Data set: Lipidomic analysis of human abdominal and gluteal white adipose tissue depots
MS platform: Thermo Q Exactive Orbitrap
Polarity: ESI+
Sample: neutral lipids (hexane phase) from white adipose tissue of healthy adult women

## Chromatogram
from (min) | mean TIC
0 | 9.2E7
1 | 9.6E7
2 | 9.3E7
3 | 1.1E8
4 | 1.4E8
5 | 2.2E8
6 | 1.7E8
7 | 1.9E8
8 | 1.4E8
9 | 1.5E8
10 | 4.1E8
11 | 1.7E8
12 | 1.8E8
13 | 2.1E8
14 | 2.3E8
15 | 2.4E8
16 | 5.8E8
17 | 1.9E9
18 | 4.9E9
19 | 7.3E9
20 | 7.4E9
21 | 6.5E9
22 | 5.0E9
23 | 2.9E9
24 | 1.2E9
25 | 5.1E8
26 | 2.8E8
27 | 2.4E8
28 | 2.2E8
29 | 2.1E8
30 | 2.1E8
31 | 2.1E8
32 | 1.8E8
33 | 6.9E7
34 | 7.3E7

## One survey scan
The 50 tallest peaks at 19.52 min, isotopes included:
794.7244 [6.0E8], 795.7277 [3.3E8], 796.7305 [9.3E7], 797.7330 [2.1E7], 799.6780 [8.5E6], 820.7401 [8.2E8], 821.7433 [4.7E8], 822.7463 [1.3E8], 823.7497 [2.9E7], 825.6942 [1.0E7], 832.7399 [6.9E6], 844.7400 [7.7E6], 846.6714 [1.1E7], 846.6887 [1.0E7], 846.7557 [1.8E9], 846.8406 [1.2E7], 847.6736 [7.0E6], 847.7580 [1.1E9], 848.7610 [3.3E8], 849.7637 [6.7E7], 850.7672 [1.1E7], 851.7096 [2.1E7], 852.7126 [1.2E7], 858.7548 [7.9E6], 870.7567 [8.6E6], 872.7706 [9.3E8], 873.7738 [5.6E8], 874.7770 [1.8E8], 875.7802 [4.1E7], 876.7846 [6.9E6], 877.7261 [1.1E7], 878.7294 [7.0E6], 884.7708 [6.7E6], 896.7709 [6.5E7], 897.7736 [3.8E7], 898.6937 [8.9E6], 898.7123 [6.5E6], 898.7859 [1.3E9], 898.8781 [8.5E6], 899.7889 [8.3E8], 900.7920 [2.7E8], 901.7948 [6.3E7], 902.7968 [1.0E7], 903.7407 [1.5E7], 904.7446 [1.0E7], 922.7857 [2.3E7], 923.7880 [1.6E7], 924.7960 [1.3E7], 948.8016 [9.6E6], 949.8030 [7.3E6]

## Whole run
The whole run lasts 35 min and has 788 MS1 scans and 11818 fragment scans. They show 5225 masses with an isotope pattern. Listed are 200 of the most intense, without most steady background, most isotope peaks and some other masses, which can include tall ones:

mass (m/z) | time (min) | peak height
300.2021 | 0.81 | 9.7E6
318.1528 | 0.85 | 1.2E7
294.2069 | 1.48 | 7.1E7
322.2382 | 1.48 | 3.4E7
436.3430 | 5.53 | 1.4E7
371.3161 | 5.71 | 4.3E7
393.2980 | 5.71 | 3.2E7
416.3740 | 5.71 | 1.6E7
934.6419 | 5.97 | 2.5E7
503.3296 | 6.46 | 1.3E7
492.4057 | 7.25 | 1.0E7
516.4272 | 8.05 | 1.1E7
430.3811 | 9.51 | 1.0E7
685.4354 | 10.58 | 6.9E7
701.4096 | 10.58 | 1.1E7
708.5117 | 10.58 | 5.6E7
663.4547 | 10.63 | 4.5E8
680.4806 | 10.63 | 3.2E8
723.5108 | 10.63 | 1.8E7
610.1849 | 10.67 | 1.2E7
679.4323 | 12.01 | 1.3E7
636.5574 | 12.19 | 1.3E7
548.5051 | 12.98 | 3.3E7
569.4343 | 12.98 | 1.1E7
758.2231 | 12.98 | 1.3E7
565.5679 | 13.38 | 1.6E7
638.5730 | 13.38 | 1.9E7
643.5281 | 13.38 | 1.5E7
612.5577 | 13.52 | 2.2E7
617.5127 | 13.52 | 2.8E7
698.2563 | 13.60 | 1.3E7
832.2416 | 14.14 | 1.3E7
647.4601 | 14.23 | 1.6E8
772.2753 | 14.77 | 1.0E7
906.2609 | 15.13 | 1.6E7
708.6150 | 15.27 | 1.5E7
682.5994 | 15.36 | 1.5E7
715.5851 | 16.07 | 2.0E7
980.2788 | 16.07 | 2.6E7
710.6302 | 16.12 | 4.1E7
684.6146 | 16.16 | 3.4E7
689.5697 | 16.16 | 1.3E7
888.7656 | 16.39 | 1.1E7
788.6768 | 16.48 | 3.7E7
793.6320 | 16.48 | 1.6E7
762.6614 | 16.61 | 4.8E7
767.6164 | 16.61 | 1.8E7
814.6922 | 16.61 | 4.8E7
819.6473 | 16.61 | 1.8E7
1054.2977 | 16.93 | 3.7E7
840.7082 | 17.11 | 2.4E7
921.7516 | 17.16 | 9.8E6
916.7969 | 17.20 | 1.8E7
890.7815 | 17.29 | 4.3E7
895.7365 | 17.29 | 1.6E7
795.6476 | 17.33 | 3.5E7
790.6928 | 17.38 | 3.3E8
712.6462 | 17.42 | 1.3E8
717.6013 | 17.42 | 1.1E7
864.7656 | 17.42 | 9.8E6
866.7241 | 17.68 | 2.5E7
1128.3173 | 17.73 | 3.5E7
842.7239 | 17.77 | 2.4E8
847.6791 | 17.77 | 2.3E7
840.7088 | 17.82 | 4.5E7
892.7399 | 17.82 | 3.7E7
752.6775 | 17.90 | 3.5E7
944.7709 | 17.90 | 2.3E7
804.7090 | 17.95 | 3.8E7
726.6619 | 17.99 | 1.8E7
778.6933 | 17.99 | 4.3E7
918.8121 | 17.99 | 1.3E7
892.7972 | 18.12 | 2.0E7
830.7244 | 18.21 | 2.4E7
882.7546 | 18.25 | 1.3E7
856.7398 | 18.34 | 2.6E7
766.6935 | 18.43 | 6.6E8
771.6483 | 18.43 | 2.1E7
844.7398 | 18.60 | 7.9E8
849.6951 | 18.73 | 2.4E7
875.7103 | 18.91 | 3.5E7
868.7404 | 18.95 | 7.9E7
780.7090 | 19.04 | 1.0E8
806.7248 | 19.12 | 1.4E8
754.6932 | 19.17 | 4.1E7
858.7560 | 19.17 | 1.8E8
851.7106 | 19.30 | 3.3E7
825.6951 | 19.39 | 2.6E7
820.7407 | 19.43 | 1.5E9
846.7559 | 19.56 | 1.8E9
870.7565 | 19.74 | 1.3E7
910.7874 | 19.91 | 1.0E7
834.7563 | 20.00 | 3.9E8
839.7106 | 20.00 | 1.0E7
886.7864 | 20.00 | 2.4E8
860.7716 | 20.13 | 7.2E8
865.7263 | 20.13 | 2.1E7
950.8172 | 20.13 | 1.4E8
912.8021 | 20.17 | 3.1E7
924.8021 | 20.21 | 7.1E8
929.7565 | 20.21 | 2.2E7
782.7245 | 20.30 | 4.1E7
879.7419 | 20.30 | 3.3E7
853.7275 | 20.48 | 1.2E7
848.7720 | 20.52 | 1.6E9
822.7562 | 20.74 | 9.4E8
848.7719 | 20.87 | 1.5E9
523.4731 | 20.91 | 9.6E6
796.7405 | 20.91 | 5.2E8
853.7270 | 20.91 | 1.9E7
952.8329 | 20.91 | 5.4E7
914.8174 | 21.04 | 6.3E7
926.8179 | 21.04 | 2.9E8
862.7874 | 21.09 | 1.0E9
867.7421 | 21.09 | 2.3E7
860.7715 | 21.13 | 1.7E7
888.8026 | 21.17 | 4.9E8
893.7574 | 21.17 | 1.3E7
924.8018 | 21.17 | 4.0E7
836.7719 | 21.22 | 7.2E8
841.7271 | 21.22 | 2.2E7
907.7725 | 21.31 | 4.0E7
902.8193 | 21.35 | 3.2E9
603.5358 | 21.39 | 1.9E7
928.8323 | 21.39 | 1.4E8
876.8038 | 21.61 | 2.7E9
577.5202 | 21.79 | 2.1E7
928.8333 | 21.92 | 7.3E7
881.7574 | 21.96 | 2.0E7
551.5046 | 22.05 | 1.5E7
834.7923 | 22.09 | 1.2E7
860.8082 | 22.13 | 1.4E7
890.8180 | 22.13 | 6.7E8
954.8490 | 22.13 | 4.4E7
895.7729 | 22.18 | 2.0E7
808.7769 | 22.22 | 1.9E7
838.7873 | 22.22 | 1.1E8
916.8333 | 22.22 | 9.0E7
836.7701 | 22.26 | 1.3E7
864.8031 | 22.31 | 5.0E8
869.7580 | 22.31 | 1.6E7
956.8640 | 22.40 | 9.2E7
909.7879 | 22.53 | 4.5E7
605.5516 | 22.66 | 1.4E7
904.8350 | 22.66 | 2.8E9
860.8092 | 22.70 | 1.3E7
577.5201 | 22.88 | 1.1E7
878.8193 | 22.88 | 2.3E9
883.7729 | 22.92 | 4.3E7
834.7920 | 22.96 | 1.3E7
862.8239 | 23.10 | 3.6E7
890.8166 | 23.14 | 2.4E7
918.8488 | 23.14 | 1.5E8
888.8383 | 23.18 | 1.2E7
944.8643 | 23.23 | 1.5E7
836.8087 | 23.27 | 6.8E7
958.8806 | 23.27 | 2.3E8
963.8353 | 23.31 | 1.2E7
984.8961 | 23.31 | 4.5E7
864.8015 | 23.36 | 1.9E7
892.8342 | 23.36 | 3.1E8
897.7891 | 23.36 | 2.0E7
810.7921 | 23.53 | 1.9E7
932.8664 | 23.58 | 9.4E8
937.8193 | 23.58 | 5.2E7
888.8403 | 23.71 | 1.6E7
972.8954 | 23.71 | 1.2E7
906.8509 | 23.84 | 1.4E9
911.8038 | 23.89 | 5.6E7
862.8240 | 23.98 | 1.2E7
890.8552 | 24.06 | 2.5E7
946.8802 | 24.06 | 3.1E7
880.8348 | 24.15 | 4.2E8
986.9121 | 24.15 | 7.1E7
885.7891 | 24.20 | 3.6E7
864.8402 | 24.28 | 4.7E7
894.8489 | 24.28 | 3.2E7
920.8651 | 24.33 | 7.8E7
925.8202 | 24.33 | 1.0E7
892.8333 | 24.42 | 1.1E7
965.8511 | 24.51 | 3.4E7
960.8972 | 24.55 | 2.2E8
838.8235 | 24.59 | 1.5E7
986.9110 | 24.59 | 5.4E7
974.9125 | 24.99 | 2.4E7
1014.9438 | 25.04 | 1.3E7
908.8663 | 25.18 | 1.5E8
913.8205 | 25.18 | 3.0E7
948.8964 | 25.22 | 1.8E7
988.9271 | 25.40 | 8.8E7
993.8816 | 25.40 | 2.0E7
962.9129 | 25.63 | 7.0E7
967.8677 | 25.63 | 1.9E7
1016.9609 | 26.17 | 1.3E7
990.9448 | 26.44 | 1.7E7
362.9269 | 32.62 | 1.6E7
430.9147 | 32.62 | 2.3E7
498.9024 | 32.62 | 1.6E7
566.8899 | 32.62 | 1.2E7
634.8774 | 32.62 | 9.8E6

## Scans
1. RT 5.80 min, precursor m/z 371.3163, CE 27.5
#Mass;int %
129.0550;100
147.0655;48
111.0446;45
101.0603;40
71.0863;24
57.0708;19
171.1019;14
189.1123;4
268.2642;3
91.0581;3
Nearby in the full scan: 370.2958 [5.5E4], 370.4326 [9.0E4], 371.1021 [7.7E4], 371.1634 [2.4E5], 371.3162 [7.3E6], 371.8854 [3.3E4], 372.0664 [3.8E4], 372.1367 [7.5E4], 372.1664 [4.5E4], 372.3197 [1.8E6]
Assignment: Di(2-ethylhexyl) adipate, C22H42O4, [M+H]+, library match (level 2). SMILES CCCCC(CC)COC(=O)CCCCC(=O)OCC(CC)CCCC.
Peak assignments: 147.0655 C6H11O4+; 129.0550 C6H9O3+; 111.0446 C6H7O2+; 101.0603 C5H9O2+; 71.0863 C5H11+; 57.0708 C4H9+

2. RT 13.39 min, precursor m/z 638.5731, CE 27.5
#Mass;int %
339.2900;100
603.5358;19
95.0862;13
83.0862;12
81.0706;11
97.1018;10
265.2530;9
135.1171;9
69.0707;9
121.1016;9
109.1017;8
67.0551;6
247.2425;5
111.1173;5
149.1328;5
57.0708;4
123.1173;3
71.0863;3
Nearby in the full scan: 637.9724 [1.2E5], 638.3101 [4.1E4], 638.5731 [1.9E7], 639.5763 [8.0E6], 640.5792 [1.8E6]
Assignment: Lipid: DG 18:1_18:1 (C39H72O5, [M+NH4]+).
Peak assignments: 603.5358 C39H71O4+; 339.2900 C21H39O3+; 265.2530 C18H33O+; 247.2425 C18H31+; 111.1173 C8H15+; 109.1017 C8H13+; 97.1018 C7H13+; 95.0862 C7H11+; 83.0862 C6H11+; 81.0706 C6H9+; 69.0707 C5H9+; 67.0551 C5H7+; 57.0708 C4H9+

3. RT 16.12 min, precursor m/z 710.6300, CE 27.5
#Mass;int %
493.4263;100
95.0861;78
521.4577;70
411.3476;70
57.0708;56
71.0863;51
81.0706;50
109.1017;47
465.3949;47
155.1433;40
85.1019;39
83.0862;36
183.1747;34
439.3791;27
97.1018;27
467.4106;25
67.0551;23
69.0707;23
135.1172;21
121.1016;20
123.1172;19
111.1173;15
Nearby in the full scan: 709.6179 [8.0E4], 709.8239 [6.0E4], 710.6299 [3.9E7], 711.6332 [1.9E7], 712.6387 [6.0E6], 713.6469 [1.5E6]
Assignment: triacylglycerol; TG 40:1; C43H80O6; [M+NH4]+.
Peak assignments: 521.4577 C33H61O4+; 493.4263 C31H57O4+; 467.4106 C29H55O4+; 465.3949 C29H53O4+; 439.3791 C27H51O4+; 411.3476 C25H47O4+; 183.1747 C12H23O+; 155.1433 C10H19O+; 111.1173 C8H15+; 109.1017 C8H13+; 97.1018 C7H13+; 95.0861 C7H11+; 85.1019 C6H13+; 83.0862 C6H11+; 81.0706 C6H9+; 71.0863 C5H11+; 69.0707 C5H9+; 67.0551 C5H7+; 57.0708 C4H9+

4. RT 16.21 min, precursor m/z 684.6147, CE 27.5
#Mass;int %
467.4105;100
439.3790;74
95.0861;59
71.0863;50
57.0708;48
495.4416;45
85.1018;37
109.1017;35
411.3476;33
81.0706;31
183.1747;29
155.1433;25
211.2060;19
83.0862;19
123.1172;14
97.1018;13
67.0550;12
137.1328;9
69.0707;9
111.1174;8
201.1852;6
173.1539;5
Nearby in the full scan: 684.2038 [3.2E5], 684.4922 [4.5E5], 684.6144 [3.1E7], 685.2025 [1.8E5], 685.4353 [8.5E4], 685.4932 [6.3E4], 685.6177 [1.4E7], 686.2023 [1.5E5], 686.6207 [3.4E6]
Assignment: triacylglycerol; TG 38:0; C41H78O6; [M+NH4]+.
Peak assignments: 495.4416 C31H59O4+; 467.4105 C29H55O4+; 439.3790 C27H51O4+; 411.3476 C25H47O4+; 211.2060 C14H27O+; 201.1852 C12H25O2+; 183.1747 C12H23O+; 173.1539 C10H21O2+; 155.1433 C10H19O+; 137.1328 C10H17+; 111.1174 C8H15+; 109.1017 C8H13+; 97.1018 C7H13+; 95.0861 C7H11+; 85.1018 C6H13+; 83.0862 C6H11+; 81.0706 C6H9+; 71.0863 C5H11+; 69.0707 C5H9+; 67.0550 C5H7+; 57.0708 C4H9+

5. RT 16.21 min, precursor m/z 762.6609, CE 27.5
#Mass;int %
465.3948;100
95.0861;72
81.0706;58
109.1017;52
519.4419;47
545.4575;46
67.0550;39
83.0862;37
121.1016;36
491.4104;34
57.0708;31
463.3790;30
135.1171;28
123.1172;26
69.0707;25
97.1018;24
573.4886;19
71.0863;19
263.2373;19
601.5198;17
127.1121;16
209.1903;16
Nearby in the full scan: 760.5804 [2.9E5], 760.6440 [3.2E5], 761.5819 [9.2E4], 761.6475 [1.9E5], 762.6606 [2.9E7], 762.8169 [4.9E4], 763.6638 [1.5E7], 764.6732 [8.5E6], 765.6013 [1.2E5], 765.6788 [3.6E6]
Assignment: Lipid: TG 44:3 (C47H84O6, [M+NH4]+).
Peak assignments: 601.5198 C39H69O4+; 573.4886 C37H65O4+; 545.4575 C35H61O4+; 519.4419 C33H59O4+; 491.4104 C31H55O4+; 465.3948 C29H53O4+; 463.3790 C29H51O4+; 263.2373 C18H31O+; 209.1903 C14H25O+; 127.1121 C8H15O+; 109.1017 C8H13+; 97.1018 C7H13+; 95.0861 C7H11+; 83.0862 C6H11+; 81.0706 C6H9+; 71.0863 C5H11+; 69.0707 C5H9+; 67.0550 C5H7+; 57.0708 C4H9+

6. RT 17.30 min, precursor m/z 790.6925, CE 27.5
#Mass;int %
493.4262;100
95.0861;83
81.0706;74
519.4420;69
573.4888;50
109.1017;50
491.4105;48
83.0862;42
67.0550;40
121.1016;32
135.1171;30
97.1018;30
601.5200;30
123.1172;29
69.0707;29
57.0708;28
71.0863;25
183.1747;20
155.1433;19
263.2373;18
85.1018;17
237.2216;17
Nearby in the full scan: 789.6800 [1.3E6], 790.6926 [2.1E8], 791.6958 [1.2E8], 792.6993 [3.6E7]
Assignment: Level 3: TG 46:3 | C49H88O6 | [M+NH4]+. Sum composition; the individual chains are not resolved.
Peak assignments: 601.5200 C39H69O4+; 573.4888 C37H65O4+; 519.4420 C33H59O4+; 493.4262 C31H57O4+; 491.4105 C31H55O4+; 263.2373 C18H31O+; 237.2216 C16H29O+; 183.1747 C12H23O+; 155.1433 C10H19O+; 109.1017 C8H13+; 97.1018 C7H13+; 95.0861 C7H11+; 85.1018 C6H13+; 83.0862 C6H11+; 81.0706 C6H9+; 71.0863 C5H11+; 69.0707 C5H9+; 67.0550 C5H7+; 57.0708 C4H9+

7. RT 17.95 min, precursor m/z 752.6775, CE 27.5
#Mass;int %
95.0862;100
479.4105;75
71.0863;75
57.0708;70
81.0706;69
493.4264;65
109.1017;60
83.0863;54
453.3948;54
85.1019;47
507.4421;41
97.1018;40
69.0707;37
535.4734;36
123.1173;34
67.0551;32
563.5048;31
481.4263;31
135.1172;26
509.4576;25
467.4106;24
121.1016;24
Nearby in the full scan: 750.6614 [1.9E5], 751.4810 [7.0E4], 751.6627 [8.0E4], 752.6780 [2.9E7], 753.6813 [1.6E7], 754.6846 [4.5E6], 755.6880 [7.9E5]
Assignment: Lipid: TG 43:1 (C46H86O6, [M+NH4]+).
Peak assignments: 563.5048 C36H67O4+; 535.4734 C34H63O4+; 509.4576 C32H61O4+; 507.4421 C32H59O4+; 493.4264 C31H57O4+; 481.4263 C30H57O4+; 479.4105 C30H55O4+; 467.4106 C29H55O4+; 453.3948 C28H53O4+; 109.1017 C8H13+; 97.1018 C7H13+; 95.0862 C7H11+; 85.1019 C6H13+; 83.0863 C6H11+; 81.0706 C6H9+; 71.0863 C5H11+; 69.0707 C5H9+; 67.0551 C5H7+; 57.0708 C4H9+

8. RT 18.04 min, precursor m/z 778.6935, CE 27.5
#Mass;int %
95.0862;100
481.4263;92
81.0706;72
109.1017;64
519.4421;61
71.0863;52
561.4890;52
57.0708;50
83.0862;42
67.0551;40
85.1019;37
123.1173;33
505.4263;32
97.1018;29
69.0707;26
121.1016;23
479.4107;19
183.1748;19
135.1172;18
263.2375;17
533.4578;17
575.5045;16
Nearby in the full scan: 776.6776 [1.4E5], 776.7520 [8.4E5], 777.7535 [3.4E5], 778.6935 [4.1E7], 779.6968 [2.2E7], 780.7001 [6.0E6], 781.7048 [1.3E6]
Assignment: [M+NH4]+ of TG 45:2, C48H88O6 (rule-based lipid annotation).
Peak assignments: 575.5045 C37H67O4+; 561.4890 C36H65O4+; 533.4578 C34H61O4+; 519.4421 C33H59O4+; 505.4263 C32H57O4+; 481.4263 C30H57O4+; 479.4107 C30H55O4+; 263.2375 C18H31O+; 183.1748 C12H23O+; 109.1017 C8H13+; 97.1018 C7H13+; 95.0862 C7H11+; 85.1019 C6H13+; 83.0862 C6H11+; 81.0706 C6H9+; 71.0863 C5H11+; 69.0707 C5H9+; 67.0551 C5H7+; 57.0708 C4H9+

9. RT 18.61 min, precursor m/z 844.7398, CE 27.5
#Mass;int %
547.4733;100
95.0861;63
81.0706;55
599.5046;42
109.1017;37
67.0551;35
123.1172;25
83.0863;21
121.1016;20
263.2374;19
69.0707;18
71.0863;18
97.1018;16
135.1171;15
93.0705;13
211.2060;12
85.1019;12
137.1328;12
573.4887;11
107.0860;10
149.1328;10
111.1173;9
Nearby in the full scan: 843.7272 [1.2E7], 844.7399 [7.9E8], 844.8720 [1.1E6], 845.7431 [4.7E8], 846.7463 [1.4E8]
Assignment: Level 3: TG 50:4 | C53H94O6 | [M+NH4]+.
Peak assignments: 599.5046 C39H67O4+; 573.4887 C37H65O4+; 547.4733 C35H63O4+; 263.2374 C18H31O+; 211.2060 C14H27O+; 137.1328 C10H17+; 111.1173 C8H15+; 109.1017 C8H13+; 107.0860 C8H11+; 97.1018 C7H13+; 95.0861 C7H11+; 93.0705 C7H9+; 85.1019 C6H13+; 83.0863 C6H11+; 81.0706 C6H9+; 71.0863 C5H11+; 69.0707 C5H9+; 67.0551 C5H7+

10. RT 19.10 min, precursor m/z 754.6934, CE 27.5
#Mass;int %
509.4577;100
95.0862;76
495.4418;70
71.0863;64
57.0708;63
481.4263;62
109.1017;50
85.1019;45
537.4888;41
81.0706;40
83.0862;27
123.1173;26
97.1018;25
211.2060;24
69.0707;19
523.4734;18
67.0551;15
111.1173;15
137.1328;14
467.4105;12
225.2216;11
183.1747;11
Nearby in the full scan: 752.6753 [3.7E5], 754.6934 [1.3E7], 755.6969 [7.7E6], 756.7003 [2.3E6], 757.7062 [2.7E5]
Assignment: Level 3: TG 43:0 | C46H88O6 | [M+NH4]+.
Peak assignments: 537.4888 C34H65O4+; 523.4734 C33H63O4+; 509.4577 C32H61O4+; 495.4418 C31H59O4+; 481.4263 C30H57O4+; 467.4105 C29H55O4+; 225.2216 C15H29O+; 211.2060 C14H27O+; 183.1747 C12H23O+; 137.1328 C10H17+; 111.1173 C8H15+; 109.1017 C8H13+; 97.1018 C7H13+; 95.0862 C7H11+; 85.1019 C6H13+; 83.0862 C6H11+; 81.0706 C6H9+; 71.0863 C5H11+; 69.0707 C5H9+; 67.0551 C5H7+; 57.0708 C4H9+

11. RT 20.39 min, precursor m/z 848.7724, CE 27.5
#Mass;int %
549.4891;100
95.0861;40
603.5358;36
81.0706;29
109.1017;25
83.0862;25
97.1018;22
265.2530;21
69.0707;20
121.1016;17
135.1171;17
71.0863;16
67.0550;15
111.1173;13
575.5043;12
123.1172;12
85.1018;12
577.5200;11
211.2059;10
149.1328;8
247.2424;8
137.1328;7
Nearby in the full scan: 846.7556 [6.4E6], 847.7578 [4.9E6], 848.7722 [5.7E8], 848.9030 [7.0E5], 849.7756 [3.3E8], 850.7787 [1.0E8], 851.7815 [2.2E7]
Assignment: Lipid: TG 50:2 (C53H98O6, [M+NH4]+). Sum composition; the individual chains are not resolved.
Peak assignments: 603.5358 C39H71O4+; 577.5200 C37H69O4+; 575.5043 C37H67O4+; 549.4891 C35H65O4+; 265.2530 C18H33O+; 247.2424 C18H31+; 211.2059 C14H27O+; 137.1328 C10H17+; 111.1173 C8H15+; 109.1017 C8H13+; 97.1018 C7H13+; 95.0861 C7H11+; 85.1018 C6H13+; 83.0862 C6H11+; 81.0706 C6H9+; 71.0863 C5H11+; 69.0707 C5H9+; 67.0550 C5H7+

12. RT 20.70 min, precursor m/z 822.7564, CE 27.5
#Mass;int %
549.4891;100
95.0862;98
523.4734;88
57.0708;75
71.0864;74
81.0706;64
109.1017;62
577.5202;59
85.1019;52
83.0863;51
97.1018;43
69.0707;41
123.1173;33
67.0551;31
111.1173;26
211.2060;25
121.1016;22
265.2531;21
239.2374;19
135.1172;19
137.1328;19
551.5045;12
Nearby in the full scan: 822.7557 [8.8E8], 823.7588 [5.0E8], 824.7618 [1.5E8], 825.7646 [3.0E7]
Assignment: [M+NH4]+ of TG 48:1, C51H96O6 (rule-based lipid annotation).
Peak assignments: 577.5202 C37H69O4+; 551.5045 C35H67O4+; 549.4891 C35H65O4+; 523.4734 C33H63O4+; 265.2531 C18H33O+; 239.2374 C16H31O+; 211.2060 C14H27O+; 137.1328 C10H17+; 111.1173 C8H15+; 109.1017 C8H13+; 97.1018 C7H13+; 95.0862 C7H11+; 85.1019 C6H13+; 83.0863 C6H11+; 81.0706 C6H9+; 71.0864 C5H11+; 69.0707 C5H9+; 67.0551 C5H7+; 57.0708 C4H9+

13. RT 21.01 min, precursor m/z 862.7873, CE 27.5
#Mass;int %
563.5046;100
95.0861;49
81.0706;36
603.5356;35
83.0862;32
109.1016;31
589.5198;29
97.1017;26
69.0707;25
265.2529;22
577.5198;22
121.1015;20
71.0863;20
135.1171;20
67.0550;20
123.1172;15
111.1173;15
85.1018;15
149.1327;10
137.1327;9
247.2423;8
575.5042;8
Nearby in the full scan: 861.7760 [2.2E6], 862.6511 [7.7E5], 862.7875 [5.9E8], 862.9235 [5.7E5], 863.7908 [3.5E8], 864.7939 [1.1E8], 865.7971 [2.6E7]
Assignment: Level 3: TG 51:2 | C54H100O6 | [M+NH4]+.
Peak assignments: 603.5356 C39H71O4+; 589.5198 C38H69O4+; 577.5198 C37H69O4+; 575.5042 C37H67O4+; 563.5046 C36H67O4+; 265.2529 C18H33O+; 247.2423 C18H31+; 137.1327 C10H17+; 111.1173 C8H15+; 109.1016 C8H13+; 97.1017 C7H13+; 95.0861 C7H11+; 85.1018 C6H13+; 83.0862 C6H11+; 81.0706 C6H9+; 71.0863 C5H11+; 69.0707 C5H9+; 67.0550 C5H7+

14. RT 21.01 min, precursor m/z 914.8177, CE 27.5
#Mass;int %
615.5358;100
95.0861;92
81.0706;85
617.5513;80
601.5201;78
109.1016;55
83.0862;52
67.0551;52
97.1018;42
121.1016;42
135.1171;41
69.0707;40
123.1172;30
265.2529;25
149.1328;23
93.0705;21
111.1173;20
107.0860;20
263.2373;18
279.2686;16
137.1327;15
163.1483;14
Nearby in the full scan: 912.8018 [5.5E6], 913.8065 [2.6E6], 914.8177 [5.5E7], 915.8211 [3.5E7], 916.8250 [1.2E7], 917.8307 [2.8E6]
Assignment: [M+NH4]+ of TG 55:4, C58H104O6 (rule-based lipid annotation).
Peak assignments: 617.5513 C40H73O4+; 615.5358 C40H71O4+; 601.5201 C39H69O4+; 279.2686 C19H35O+; 265.2529 C18H33O+; 263.2373 C18H31O+; 163.1483 C12H19+; 137.1327 C10H17+; 111.1173 C8H15+; 109.1016 C8H13+; 107.0860 C8H11+; 97.1018 C7H13+; 95.0861 C7H11+; 93.0705 C7H9+; 83.0862 C6H11+; 81.0706 C6H9+; 69.0707 C5H9+; 67.0551 C5H7+

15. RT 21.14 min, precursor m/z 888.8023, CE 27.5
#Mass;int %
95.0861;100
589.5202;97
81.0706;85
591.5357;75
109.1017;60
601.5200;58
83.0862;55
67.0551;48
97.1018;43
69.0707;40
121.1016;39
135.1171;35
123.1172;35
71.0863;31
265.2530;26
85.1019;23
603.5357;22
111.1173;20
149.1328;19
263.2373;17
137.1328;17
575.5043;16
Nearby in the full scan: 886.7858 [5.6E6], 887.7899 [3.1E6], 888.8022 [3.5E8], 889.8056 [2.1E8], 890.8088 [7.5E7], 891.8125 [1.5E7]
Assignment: [M+NH4]+ of TG 53:3, C56H102O6 (rule-based lipid annotation).
Peak assignments: 603.5357 C39H71O4+; 601.5200 C39H69O4+; 591.5357 C38H71O4+; 589.5202 C38H69O4+; 575.5043 C37H67O4+; 265.2530 C18H33O+; 263.2373 C18H31O+; 137.1328 C10H17+; 111.1173 C8H15+; 109.1017 C8H13+; 97.1018 C7H13+; 95.0861 C7H11+; 85.1019 C6H13+; 83.0862 C6H11+; 81.0706 C6H9+; 71.0863 C5H11+; 69.0707 C5H9+; 67.0551 C5H7+

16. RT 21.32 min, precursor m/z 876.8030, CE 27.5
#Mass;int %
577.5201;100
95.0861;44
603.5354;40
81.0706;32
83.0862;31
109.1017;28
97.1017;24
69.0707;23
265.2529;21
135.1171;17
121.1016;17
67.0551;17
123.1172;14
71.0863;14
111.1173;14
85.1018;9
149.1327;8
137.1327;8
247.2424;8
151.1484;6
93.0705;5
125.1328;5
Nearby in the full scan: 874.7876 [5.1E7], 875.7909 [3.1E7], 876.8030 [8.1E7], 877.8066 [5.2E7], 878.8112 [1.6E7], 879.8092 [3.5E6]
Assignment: triacylglycerol; TG 52:2; C55H102O6; [M+NH4]+.
Peak assignments: 603.5354 C39H71O4+; 577.5201 C37H69O4+; 265.2529 C18H33O+; 247.2424 C18H31+; 151.1484 C11H19+; 137.1327 C10H17+; 125.1328 C9H17+; 111.1173 C8H15+; 109.1017 C8H13+; 97.1017 C7H13+; 95.0861 C7H11+; 93.0705 C7H9+; 85.1018 C6H13+; 83.0862 C6H11+; 81.0706 C6H9+; 71.0863 C5H11+; 69.0707 C5H9+; 67.0551 C5H7+

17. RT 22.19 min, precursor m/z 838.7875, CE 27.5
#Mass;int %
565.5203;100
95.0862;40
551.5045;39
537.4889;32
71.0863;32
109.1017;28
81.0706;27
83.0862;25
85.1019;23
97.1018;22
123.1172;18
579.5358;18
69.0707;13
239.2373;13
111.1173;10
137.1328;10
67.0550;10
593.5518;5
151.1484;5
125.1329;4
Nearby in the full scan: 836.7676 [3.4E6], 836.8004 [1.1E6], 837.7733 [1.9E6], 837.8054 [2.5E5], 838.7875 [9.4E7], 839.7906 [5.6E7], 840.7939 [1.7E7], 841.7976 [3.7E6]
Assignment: Level 3: TG 49:0 | C52H100O6 | [M+NH4]+.
Peak assignments: 593.5518 C38H73O4+; 579.5358 C37H71O4+; 565.5203 C36H69O4+; 551.5045 C35H67O4+; 537.4889 C34H65O4+; 239.2373 C16H31O+; 151.1484 C11H19+; 137.1328 C10H17+; 125.1329 C9H17+; 111.1173 C8H15+; 109.1017 C8H13+; 97.1018 C7H13+; 95.0862 C7H11+; 85.1019 C6H13+; 83.0862 C6H11+; 81.0706 C6H9+; 71.0863 C5H11+; 69.0707 C5H9+; 67.0550 C5H7+

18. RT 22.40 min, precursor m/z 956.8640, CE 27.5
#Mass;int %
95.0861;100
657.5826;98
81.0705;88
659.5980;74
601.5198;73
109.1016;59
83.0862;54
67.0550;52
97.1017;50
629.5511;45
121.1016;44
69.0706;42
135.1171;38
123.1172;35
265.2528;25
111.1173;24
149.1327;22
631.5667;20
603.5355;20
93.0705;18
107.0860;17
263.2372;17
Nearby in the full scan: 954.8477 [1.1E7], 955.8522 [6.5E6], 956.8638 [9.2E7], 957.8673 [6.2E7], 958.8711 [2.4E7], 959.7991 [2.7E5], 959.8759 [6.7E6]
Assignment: triacylglycerol; TG 58:4; C61H110O6; [M+NH4]+.
Peak assignments: 659.5980 C43H79O4+; 657.5826 C43H77O4+; 631.5667 C41H75O4+; 629.5511 C41H73O4+; 603.5355 C39H71O4+; 601.5198 C39H69O4+; 111.1173 C8H15+; 109.1016 C8H13+; 107.0860 C8H11+; 97.1017 C7H13+; 95.0861 C7H11+; 93.0705 C7H9+; 83.0862 C6H11+; 81.0705 C6H9+; 69.0706 C5H9+; 67.0550 C5H7+

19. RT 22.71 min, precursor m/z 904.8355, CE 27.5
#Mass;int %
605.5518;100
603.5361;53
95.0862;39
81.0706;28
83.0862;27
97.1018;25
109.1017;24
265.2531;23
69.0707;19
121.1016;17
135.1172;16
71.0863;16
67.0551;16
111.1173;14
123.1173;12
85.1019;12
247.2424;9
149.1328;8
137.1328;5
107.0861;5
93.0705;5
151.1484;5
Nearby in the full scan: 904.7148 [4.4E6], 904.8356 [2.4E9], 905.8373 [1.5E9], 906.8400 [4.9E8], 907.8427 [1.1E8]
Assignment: triacylglycerol; TG 54:2; C57H106O6; [M+NH4]+.
Peak assignments: 605.5518 C39H73O4+; 603.5361 C39H71O4+; 265.2531 C18H33O+; 247.2424 C18H31+; 151.1484 C11H19+; 137.1328 C10H17+; 111.1173 C8H15+; 109.1017 C8H13+; 107.0861 C8H11+; 97.1018 C7H13+; 95.0862 C7H11+; 93.0705 C7H9+; 85.1019 C6H13+; 83.0862 C6H11+; 81.0706 C6H9+; 71.0863 C5H11+; 69.0707 C5H9+; 67.0551 C5H7+

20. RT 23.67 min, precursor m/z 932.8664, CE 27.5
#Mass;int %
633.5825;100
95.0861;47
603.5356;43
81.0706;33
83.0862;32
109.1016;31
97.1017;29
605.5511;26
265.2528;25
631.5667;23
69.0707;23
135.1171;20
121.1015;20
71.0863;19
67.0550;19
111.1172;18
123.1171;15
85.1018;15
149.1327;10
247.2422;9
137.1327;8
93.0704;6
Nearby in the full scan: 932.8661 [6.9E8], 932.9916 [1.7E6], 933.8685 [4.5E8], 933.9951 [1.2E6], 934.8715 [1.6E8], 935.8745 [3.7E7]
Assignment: Lipid: TG 56:2 (C59H110O6, [M+NH4]+).
Peak assignments: 633.5825 C41H77O4+; 605.5511 C39H73O4+; 603.5356 C39H71O4+; 137.1327 C10H17+; 111.1172 C8H15+; 109.1016 C8H13+; 97.1017 C7H13+; 95.0861 C7H11+; 93.0704 C7H9+; 85.1018 C6H13+; 83.0862 C6H11+; 81.0706 C6H9+; 71.0863 C5H11+; 69.0707 C5H9+; 67.0550 C5H7+

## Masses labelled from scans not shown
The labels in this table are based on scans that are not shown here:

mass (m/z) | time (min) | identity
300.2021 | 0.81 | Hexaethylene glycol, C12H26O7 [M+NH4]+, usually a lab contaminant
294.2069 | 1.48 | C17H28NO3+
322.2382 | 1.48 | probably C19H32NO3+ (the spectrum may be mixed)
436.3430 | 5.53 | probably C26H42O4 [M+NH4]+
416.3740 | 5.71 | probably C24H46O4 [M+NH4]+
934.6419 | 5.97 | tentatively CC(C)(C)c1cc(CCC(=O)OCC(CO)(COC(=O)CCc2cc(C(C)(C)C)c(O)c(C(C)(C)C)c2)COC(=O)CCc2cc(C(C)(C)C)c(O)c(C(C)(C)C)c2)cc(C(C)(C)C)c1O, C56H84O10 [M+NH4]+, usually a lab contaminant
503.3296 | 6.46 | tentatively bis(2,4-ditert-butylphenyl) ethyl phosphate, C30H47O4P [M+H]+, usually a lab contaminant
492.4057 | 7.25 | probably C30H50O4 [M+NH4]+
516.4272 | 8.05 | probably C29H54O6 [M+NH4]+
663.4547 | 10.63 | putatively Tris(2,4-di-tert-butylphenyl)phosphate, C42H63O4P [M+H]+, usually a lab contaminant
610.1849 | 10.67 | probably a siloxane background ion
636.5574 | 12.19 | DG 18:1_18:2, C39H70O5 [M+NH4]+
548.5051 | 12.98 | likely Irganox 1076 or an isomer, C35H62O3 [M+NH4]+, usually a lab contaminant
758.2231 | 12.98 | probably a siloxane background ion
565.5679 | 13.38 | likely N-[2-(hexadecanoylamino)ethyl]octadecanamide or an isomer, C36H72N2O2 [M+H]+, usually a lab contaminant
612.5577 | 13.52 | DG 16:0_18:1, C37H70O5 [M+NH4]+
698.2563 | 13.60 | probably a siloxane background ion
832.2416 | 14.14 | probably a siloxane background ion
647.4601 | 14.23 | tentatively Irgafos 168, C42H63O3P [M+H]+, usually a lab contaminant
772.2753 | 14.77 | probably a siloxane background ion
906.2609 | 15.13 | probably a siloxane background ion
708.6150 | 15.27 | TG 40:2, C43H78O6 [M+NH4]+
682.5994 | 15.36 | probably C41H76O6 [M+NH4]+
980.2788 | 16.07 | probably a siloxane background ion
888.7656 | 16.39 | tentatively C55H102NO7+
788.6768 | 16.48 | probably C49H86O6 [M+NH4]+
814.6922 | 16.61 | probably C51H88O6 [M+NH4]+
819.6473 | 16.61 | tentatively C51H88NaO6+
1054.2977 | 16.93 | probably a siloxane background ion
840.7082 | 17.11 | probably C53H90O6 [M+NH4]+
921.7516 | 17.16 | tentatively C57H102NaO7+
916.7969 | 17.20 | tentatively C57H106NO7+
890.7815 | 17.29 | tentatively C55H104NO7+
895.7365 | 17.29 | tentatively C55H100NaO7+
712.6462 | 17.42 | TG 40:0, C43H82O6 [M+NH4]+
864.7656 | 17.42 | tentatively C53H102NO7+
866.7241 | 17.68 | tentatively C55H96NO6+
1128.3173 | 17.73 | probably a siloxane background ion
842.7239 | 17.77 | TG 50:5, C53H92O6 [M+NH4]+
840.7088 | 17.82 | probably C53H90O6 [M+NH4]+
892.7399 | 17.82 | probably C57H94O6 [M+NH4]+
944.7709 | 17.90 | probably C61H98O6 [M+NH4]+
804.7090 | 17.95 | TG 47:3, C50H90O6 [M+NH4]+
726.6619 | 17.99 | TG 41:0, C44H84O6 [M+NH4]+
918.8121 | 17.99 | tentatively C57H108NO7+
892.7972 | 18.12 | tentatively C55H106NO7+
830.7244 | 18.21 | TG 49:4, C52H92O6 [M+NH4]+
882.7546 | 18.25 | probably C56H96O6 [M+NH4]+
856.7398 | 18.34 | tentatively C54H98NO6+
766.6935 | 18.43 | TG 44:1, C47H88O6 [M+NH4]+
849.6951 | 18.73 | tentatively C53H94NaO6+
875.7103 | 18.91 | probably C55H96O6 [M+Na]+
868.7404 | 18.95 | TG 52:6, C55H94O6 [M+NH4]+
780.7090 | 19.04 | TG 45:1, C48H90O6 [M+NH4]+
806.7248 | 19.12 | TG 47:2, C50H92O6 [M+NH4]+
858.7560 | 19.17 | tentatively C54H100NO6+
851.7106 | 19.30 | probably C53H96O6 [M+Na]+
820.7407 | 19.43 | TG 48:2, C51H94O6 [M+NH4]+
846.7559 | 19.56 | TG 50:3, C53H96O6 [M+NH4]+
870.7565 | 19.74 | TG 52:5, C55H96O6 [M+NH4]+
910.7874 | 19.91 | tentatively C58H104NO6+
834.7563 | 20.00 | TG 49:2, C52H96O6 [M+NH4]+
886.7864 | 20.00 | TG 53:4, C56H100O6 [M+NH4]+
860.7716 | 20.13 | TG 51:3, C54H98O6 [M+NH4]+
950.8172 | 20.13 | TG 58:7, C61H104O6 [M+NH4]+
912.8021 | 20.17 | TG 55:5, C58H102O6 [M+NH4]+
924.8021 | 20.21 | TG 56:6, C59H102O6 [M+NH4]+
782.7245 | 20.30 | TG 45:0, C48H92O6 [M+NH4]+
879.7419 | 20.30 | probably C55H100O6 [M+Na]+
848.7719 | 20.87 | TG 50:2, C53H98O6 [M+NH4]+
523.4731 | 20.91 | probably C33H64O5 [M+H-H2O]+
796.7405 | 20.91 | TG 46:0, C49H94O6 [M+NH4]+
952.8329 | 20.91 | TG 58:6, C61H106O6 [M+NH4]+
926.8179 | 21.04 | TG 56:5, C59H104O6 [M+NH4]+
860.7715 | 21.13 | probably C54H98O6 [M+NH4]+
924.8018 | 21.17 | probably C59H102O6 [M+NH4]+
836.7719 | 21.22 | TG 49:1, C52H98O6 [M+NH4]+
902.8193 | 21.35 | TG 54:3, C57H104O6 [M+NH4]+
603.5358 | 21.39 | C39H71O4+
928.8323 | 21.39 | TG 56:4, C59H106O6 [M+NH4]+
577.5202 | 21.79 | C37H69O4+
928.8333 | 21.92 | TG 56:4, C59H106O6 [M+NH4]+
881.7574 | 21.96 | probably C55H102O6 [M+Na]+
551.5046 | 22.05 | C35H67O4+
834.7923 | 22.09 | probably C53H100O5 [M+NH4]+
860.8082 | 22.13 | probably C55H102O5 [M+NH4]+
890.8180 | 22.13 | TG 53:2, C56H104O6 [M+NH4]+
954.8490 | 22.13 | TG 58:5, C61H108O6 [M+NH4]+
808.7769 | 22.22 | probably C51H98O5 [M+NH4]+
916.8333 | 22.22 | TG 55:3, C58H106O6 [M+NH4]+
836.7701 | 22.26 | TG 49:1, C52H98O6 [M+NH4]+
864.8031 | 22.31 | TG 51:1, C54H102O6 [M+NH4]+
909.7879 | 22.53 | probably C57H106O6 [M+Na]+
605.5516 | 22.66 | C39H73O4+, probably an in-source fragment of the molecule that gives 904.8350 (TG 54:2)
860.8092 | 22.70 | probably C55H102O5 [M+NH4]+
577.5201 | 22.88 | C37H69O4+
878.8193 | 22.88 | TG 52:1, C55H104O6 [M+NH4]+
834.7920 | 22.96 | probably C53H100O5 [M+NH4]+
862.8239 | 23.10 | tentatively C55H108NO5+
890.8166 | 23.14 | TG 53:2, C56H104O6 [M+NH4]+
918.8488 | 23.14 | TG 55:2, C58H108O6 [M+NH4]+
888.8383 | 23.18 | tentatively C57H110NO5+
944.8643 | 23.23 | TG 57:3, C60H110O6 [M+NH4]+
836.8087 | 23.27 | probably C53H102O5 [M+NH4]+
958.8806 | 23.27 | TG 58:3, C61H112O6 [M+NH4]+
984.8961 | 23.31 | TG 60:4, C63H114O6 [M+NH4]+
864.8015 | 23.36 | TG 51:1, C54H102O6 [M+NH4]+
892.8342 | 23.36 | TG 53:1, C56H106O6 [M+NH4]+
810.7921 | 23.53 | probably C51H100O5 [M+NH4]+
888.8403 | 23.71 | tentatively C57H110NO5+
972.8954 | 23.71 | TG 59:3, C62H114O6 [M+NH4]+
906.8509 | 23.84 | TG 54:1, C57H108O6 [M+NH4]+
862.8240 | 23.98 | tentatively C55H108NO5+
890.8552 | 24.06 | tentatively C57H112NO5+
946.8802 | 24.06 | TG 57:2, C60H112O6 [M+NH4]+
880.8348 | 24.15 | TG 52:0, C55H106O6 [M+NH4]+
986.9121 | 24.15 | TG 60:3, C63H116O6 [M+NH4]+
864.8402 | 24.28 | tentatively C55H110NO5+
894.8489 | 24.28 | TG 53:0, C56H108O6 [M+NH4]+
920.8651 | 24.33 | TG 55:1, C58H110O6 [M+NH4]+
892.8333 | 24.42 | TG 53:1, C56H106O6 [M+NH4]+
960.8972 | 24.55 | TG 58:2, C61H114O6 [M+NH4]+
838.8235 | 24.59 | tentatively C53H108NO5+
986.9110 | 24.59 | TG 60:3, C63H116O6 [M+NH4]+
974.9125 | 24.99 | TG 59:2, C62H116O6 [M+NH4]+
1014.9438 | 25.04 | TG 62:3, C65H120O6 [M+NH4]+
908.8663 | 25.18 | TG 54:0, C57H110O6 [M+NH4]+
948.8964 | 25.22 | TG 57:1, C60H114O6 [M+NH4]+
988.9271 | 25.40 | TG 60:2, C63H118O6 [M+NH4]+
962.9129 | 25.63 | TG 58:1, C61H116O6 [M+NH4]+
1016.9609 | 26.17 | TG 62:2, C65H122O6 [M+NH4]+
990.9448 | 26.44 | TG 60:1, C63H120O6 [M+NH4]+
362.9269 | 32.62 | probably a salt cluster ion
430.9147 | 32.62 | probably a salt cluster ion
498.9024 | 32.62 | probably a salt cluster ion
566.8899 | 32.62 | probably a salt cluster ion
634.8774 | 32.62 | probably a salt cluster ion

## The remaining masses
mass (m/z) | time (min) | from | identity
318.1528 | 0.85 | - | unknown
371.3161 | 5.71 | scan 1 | putatively Di(2-ethylhexyl) adipate, C22H42O4 [M+H]+, usually a lab contaminant
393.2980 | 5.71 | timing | probably [M+Na]+ of the molecule that gives 371.3161 (putatively Di(2-ethylhexyl) adipate), usually a lab contaminant
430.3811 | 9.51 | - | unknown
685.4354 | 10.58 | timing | probably [M+Na]+ of the molecule that gives 663.4547 (putatively Tris(2,4-di-tert-butylphenyl)phosphate), usually a lab contaminant
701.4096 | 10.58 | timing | probably [M+K]+ of the molecule that gives 663.4547 (putatively Tris(2,4-di-tert-butylphenyl)phosphate), usually a lab contaminant
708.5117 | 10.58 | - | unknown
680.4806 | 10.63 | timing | probably [M+NH4]+ of the molecule that gives 663.4547 (putatively Tris(2,4-di-tert-butylphenyl)phosphate), usually a lab contaminant
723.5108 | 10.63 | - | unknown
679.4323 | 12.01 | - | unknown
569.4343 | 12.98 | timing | probably [M+K]+ of the molecule that gives 548.5051 (likely Irganox 1076 or an isomer), usually a lab contaminant
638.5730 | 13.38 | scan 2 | DG 18:1_18:1, C39H72O5 [M+NH4]+
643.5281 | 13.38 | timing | probably [M+Na]+ of the molecule that gives 638.5730 (DG 18:1_18:1)
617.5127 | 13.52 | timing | probably [M+Na]+ of the molecule that gives 612.5577 (DG 16:0_18:1)
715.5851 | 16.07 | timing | probably [M+Na]+ of the molecule that gives 710.6302 (TG 40:1)
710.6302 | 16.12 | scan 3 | TG 40:1, C43H80O6 [M+NH4]+
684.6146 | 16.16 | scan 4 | TG 38:0, C41H78O6 [M+NH4]+
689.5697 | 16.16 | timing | probably [M+Na]+ of the molecule that gives 684.6146 (TG 38:0)
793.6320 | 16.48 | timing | probably [M+Na]+ of the molecule that gives 788.6768 (C49H86O6)
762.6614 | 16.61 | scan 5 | TG 44:3, C47H84O6 [M+NH4]+
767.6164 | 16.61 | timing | probably [M+Na]+ of the molecule that gives 762.6614 (TG 44:3)
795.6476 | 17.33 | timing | probably [M+Na]+ of the molecule that gives 790.6928 (TG 46:3)
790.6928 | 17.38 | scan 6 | TG 46:3, C49H88O6 [M+NH4]+
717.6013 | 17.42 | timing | probably [M+Na]+ of the molecule that gives 712.6462 (TG 40:0)
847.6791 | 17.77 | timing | probably [M+Na]+ of the molecule that gives 842.7239 (TG 50:5)
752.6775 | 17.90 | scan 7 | TG 43:1, C46H86O6 [M+NH4]+
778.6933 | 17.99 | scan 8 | TG 45:2, C48H88O6 [M+NH4]+
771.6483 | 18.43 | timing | probably [M+Na]+ of the molecule that gives 766.6935 (TG 44:1)
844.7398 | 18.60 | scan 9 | TG 50:4, C53H94O6 [M+NH4]+
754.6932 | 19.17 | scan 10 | TG 43:0, C46H88O6 [M+NH4]+
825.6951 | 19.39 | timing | probably [M+Na]+ of the molecule that gives 820.7407 (TG 48:2)
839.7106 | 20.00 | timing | probably [M+Na]+ of the molecule that gives 834.7563 (TG 49:2)
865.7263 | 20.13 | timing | probably [M+Na]+ of the molecule that gives 860.7716 (TG 51:3)
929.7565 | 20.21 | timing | probably [M+Na]+ of the molecule that gives 924.8021 (TG 56:6)
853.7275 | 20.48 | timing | probably [M+Na]+ of the molecule that gives 848.7720 (TG 50:2)
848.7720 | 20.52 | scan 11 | TG 50:2, C53H98O6 [M+NH4]+
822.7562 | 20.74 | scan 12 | TG 48:1, C51H96O6 [M+NH4]+
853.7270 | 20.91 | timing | probably [M+Na]+ of the molecule that gives 848.7719 (TG 50:2)
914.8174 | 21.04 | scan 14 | TG 55:4, C58H104O6 [M+NH4]+
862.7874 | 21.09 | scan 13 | TG 51:2, C54H100O6 [M+NH4]+
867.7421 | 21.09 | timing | probably [M+Na]+ of the molecule that gives 862.7874 (TG 51:2)
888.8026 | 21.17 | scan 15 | TG 53:3, C56H102O6 [M+NH4]+
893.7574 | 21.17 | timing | probably [M+Na]+ of the molecule that gives 888.8026 (TG 53:3)
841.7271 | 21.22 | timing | probably [M+Na]+ of the molecule that gives 836.7719 (TG 49:1)
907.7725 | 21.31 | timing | probably [M+Na]+ of the molecule that gives 902.8193 (TG 54:3)
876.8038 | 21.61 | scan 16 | TG 52:2, C55H102O6 [M+NH4]+
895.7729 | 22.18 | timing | probably [M+Na]+ of the molecule that gives 890.8180 (TG 53:2)
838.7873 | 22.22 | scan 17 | TG 49:0, C52H100O6 [M+NH4]+
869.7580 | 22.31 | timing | probably [M+Na]+ of the molecule that gives 864.8031 (TG 51:1)
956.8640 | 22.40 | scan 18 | TG 58:4, C61H110O6 [M+NH4]+
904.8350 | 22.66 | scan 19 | TG 54:2, C57H106O6 [M+NH4]+
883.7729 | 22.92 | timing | probably [M+Na]+ of the molecule that gives 878.8193 (TG 52:1)
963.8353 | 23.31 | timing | probably [M+Na]+ of the molecule that gives 958.8806 (TG 58:3)
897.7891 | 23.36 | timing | probably [M+Na]+ of the molecule that gives 892.8342 (TG 53:1)
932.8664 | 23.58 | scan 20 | TG 56:2, C59H110O6 [M+NH4]+
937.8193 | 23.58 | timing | probably [M+Na]+ of the molecule that gives 932.8664 (TG 56:2)
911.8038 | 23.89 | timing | probably [M+Na]+ of the molecule that gives 906.8509 (TG 54:1)
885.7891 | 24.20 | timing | probably [M+Na]+ of the molecule that gives 880.8348 (TG 52:0)
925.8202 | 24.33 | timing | probably [M+Na]+ of the molecule that gives 920.8651 (TG 55:1)
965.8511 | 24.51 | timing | probably [M+Na]+ of the molecule that gives 960.8972 (TG 58:2)
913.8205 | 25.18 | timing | probably [M+Na]+ of the molecule that gives 908.8663 (TG 54:0)
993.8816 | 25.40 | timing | probably [M+Na]+ of the molecule that gives 988.9271 (TG 60:2)
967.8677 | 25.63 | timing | probably [M+Na]+ of the molecule that gives 962.9129 (TG 58:1)

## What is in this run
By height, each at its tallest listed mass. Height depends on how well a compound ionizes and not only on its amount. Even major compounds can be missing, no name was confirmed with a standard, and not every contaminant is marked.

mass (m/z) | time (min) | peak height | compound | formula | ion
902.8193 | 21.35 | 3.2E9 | TG 54:3 | C57H104O6 | [M+NH4]+
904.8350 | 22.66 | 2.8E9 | TG 54:2 | C57H106O6 | [M+NH4]+
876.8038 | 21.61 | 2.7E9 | TG 52:2 | C55H102O6 | [M+NH4]+
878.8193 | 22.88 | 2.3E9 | TG 52:1 | C55H104O6 | [M+NH4]+
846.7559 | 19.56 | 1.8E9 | TG 50:3 | C53H96O6 | [M+NH4]+
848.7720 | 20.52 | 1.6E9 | TG 50:2 | C53H98O6 | [M+NH4]+
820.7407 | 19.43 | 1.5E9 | TG 48:2 | C51H94O6 | [M+NH4]+
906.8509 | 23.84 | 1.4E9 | TG 54:1 | C57H108O6 | [M+NH4]+
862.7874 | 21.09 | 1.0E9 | TG 51:2 | C54H100O6 | [M+NH4]+
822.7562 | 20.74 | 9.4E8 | TG 48:1 | C51H96O6 | [M+NH4]+
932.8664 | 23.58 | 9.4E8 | TG 56:2 | C59H110O6 | [M+NH4]+
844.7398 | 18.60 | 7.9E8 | TG 50:4 | C53H94O6 | [M+NH4]+
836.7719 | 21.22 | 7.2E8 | TG 49:1 | C52H98O6 | [M+NH4]+
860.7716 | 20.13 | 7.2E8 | TG 51:3 | C54H98O6 | [M+NH4]+
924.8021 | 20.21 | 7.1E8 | TG 56:6 | C59H102O6 | [M+NH4]+
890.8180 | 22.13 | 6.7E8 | TG 53:2 | C56H104O6 | [M+NH4]+
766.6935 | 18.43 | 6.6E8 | TG 44:1 | C47H88O6 | [M+NH4]+
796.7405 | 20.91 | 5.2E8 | TG 46:0 | C49H94O6 | [M+NH4]+
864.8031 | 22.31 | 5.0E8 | TG 51:1 | C54H102O6 | [M+NH4]+
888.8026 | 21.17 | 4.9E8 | TG 53:3 | C56H102O6 | [M+NH4]+
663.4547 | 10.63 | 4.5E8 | putatively Tris(2,4-di-tert-butylphenyl)phosphate, usually a lab contaminant | C42H63O4P | [M+H]+
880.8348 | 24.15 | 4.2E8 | TG 52:0 | C55H106O6 | [M+NH4]+
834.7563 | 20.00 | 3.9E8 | TG 49:2 | C52H96O6 | [M+NH4]+
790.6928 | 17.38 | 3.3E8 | TG 46:3 | C49H88O6 | [M+NH4]+
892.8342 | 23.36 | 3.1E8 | TG 53:1 | C56H106O6 | [M+NH4]+
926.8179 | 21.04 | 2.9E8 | TG 56:5 | C59H104O6 | [M+NH4]+
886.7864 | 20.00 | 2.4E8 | TG 53:4 | C56H100O6 | [M+NH4]+
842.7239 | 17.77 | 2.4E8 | TG 50:5 | C53H92O6 | [M+NH4]+
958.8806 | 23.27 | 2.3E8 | TG 58:3 | C61H112O6 | [M+NH4]+
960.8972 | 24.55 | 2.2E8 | TG 58:2 | C61H114O6 | [M+NH4]+
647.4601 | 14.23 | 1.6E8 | tentatively Irgafos 168, usually a lab contaminant | C42H63O3P | [M+H]+
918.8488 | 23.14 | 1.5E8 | TG 55:2 | C58H108O6 | [M+NH4]+
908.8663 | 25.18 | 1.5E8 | TG 54:0 | C57H110O6 | [M+NH4]+
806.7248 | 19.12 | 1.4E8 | TG 47:2 | C50H92O6 | [M+NH4]+
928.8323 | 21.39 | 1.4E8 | TG 56:4 | C59H106O6 | [M+NH4]+
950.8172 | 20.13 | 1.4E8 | TG 58:7 | C61H104O6 | [M+NH4]+
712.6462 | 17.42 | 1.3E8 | TG 40:0 | C43H82O6 | [M+NH4]+
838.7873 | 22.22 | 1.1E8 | TG 49:0 | C52H100O6 | [M+NH4]+
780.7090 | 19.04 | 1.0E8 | TG 45:1 | C48H90O6 | [M+NH4]+
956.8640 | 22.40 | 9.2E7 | TG 58:4 | C61H110O6 | [M+NH4]+
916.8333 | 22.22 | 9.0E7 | TG 55:3 | C58H106O6 | [M+NH4]+
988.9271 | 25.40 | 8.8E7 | TG 60:2 | C63H118O6 | [M+NH4]+
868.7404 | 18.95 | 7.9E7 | TG 52:6 | C55H94O6 | [M+NH4]+
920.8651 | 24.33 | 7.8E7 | TG 55:1 | C58H110O6 | [M+NH4]+
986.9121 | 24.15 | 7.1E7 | TG 60:3 | C63H116O6 | [M+NH4]+
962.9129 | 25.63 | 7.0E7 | TG 58:1 | C61H116O6 | [M+NH4]+
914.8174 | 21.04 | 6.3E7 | TG 55:4 | C58H104O6 | [M+NH4]+
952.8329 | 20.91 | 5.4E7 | TG 58:6 | C61H106O6 | [M+NH4]+
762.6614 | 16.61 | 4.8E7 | TG 44:3 | C47H84O6 | [M+NH4]+
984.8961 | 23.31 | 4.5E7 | TG 60:4 | C63H114O6 | [M+NH4]+
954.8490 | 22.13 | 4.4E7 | TG 58:5 | C61H108O6 | [M+NH4]+
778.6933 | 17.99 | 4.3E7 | TG 45:2 | C48H88O6 | [M+NH4]+
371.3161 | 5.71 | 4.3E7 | putatively Di(2-ethylhexyl) adipate, usually a lab contaminant | C22H42O4 | [M+H]+
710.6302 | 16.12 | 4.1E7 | TG 40:1 | C43H80O6 | [M+NH4]+
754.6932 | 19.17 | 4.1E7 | TG 43:0 | C46H88O6 | [M+NH4]+
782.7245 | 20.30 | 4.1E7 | TG 45:0 | C48H92O6 | [M+NH4]+
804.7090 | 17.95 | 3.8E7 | TG 47:3 | C50H90O6 | [M+NH4]+
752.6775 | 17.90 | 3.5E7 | TG 43:1 | C46H86O6 | [M+NH4]+
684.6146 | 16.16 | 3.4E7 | TG 38:0 | C41H78O6 | [M+NH4]+
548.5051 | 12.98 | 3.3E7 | likely Irganox 1076 or an isomer, usually a lab contaminant | C35H62O3 | [M+NH4]+
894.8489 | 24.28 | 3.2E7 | TG 53:0 | C56H108O6 | [M+NH4]+
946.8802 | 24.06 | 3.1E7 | TG 57:2 | C60H112O6 | [M+NH4]+
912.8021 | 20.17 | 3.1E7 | TG 55:5 | C58H102O6 | [M+NH4]+
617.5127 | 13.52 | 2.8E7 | DG 16:0_18:1 | C37H70O5 | probably [M+Na]+
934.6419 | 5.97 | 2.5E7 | tentatively CC(C)(C)c1cc(CCC(=O)OCC(CO)(COC(=O)CCc2cc(C(C)(C)C)c(O)c(C(C)(C)C)c2)COC(=O)CCc2cc(C(C)(C)C)c(O)c(C(C)(C)C)c2)cc(C(C)(C)C)c1O, usually a lab contaminant | C56H84O10 | [M+NH4]+
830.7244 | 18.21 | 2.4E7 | TG 49:4 | C52H92O6 | [M+NH4]+
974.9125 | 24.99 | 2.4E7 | TG 59:2 | C62H116O6 | [M+NH4]+
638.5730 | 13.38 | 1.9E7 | DG 18:1_18:1 | C39H72O5 | [M+NH4]+
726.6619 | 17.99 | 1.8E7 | TG 41:0 | C44H84O6 | [M+NH4]+
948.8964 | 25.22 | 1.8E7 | TG 57:1 | C60H114O6 | [M+NH4]+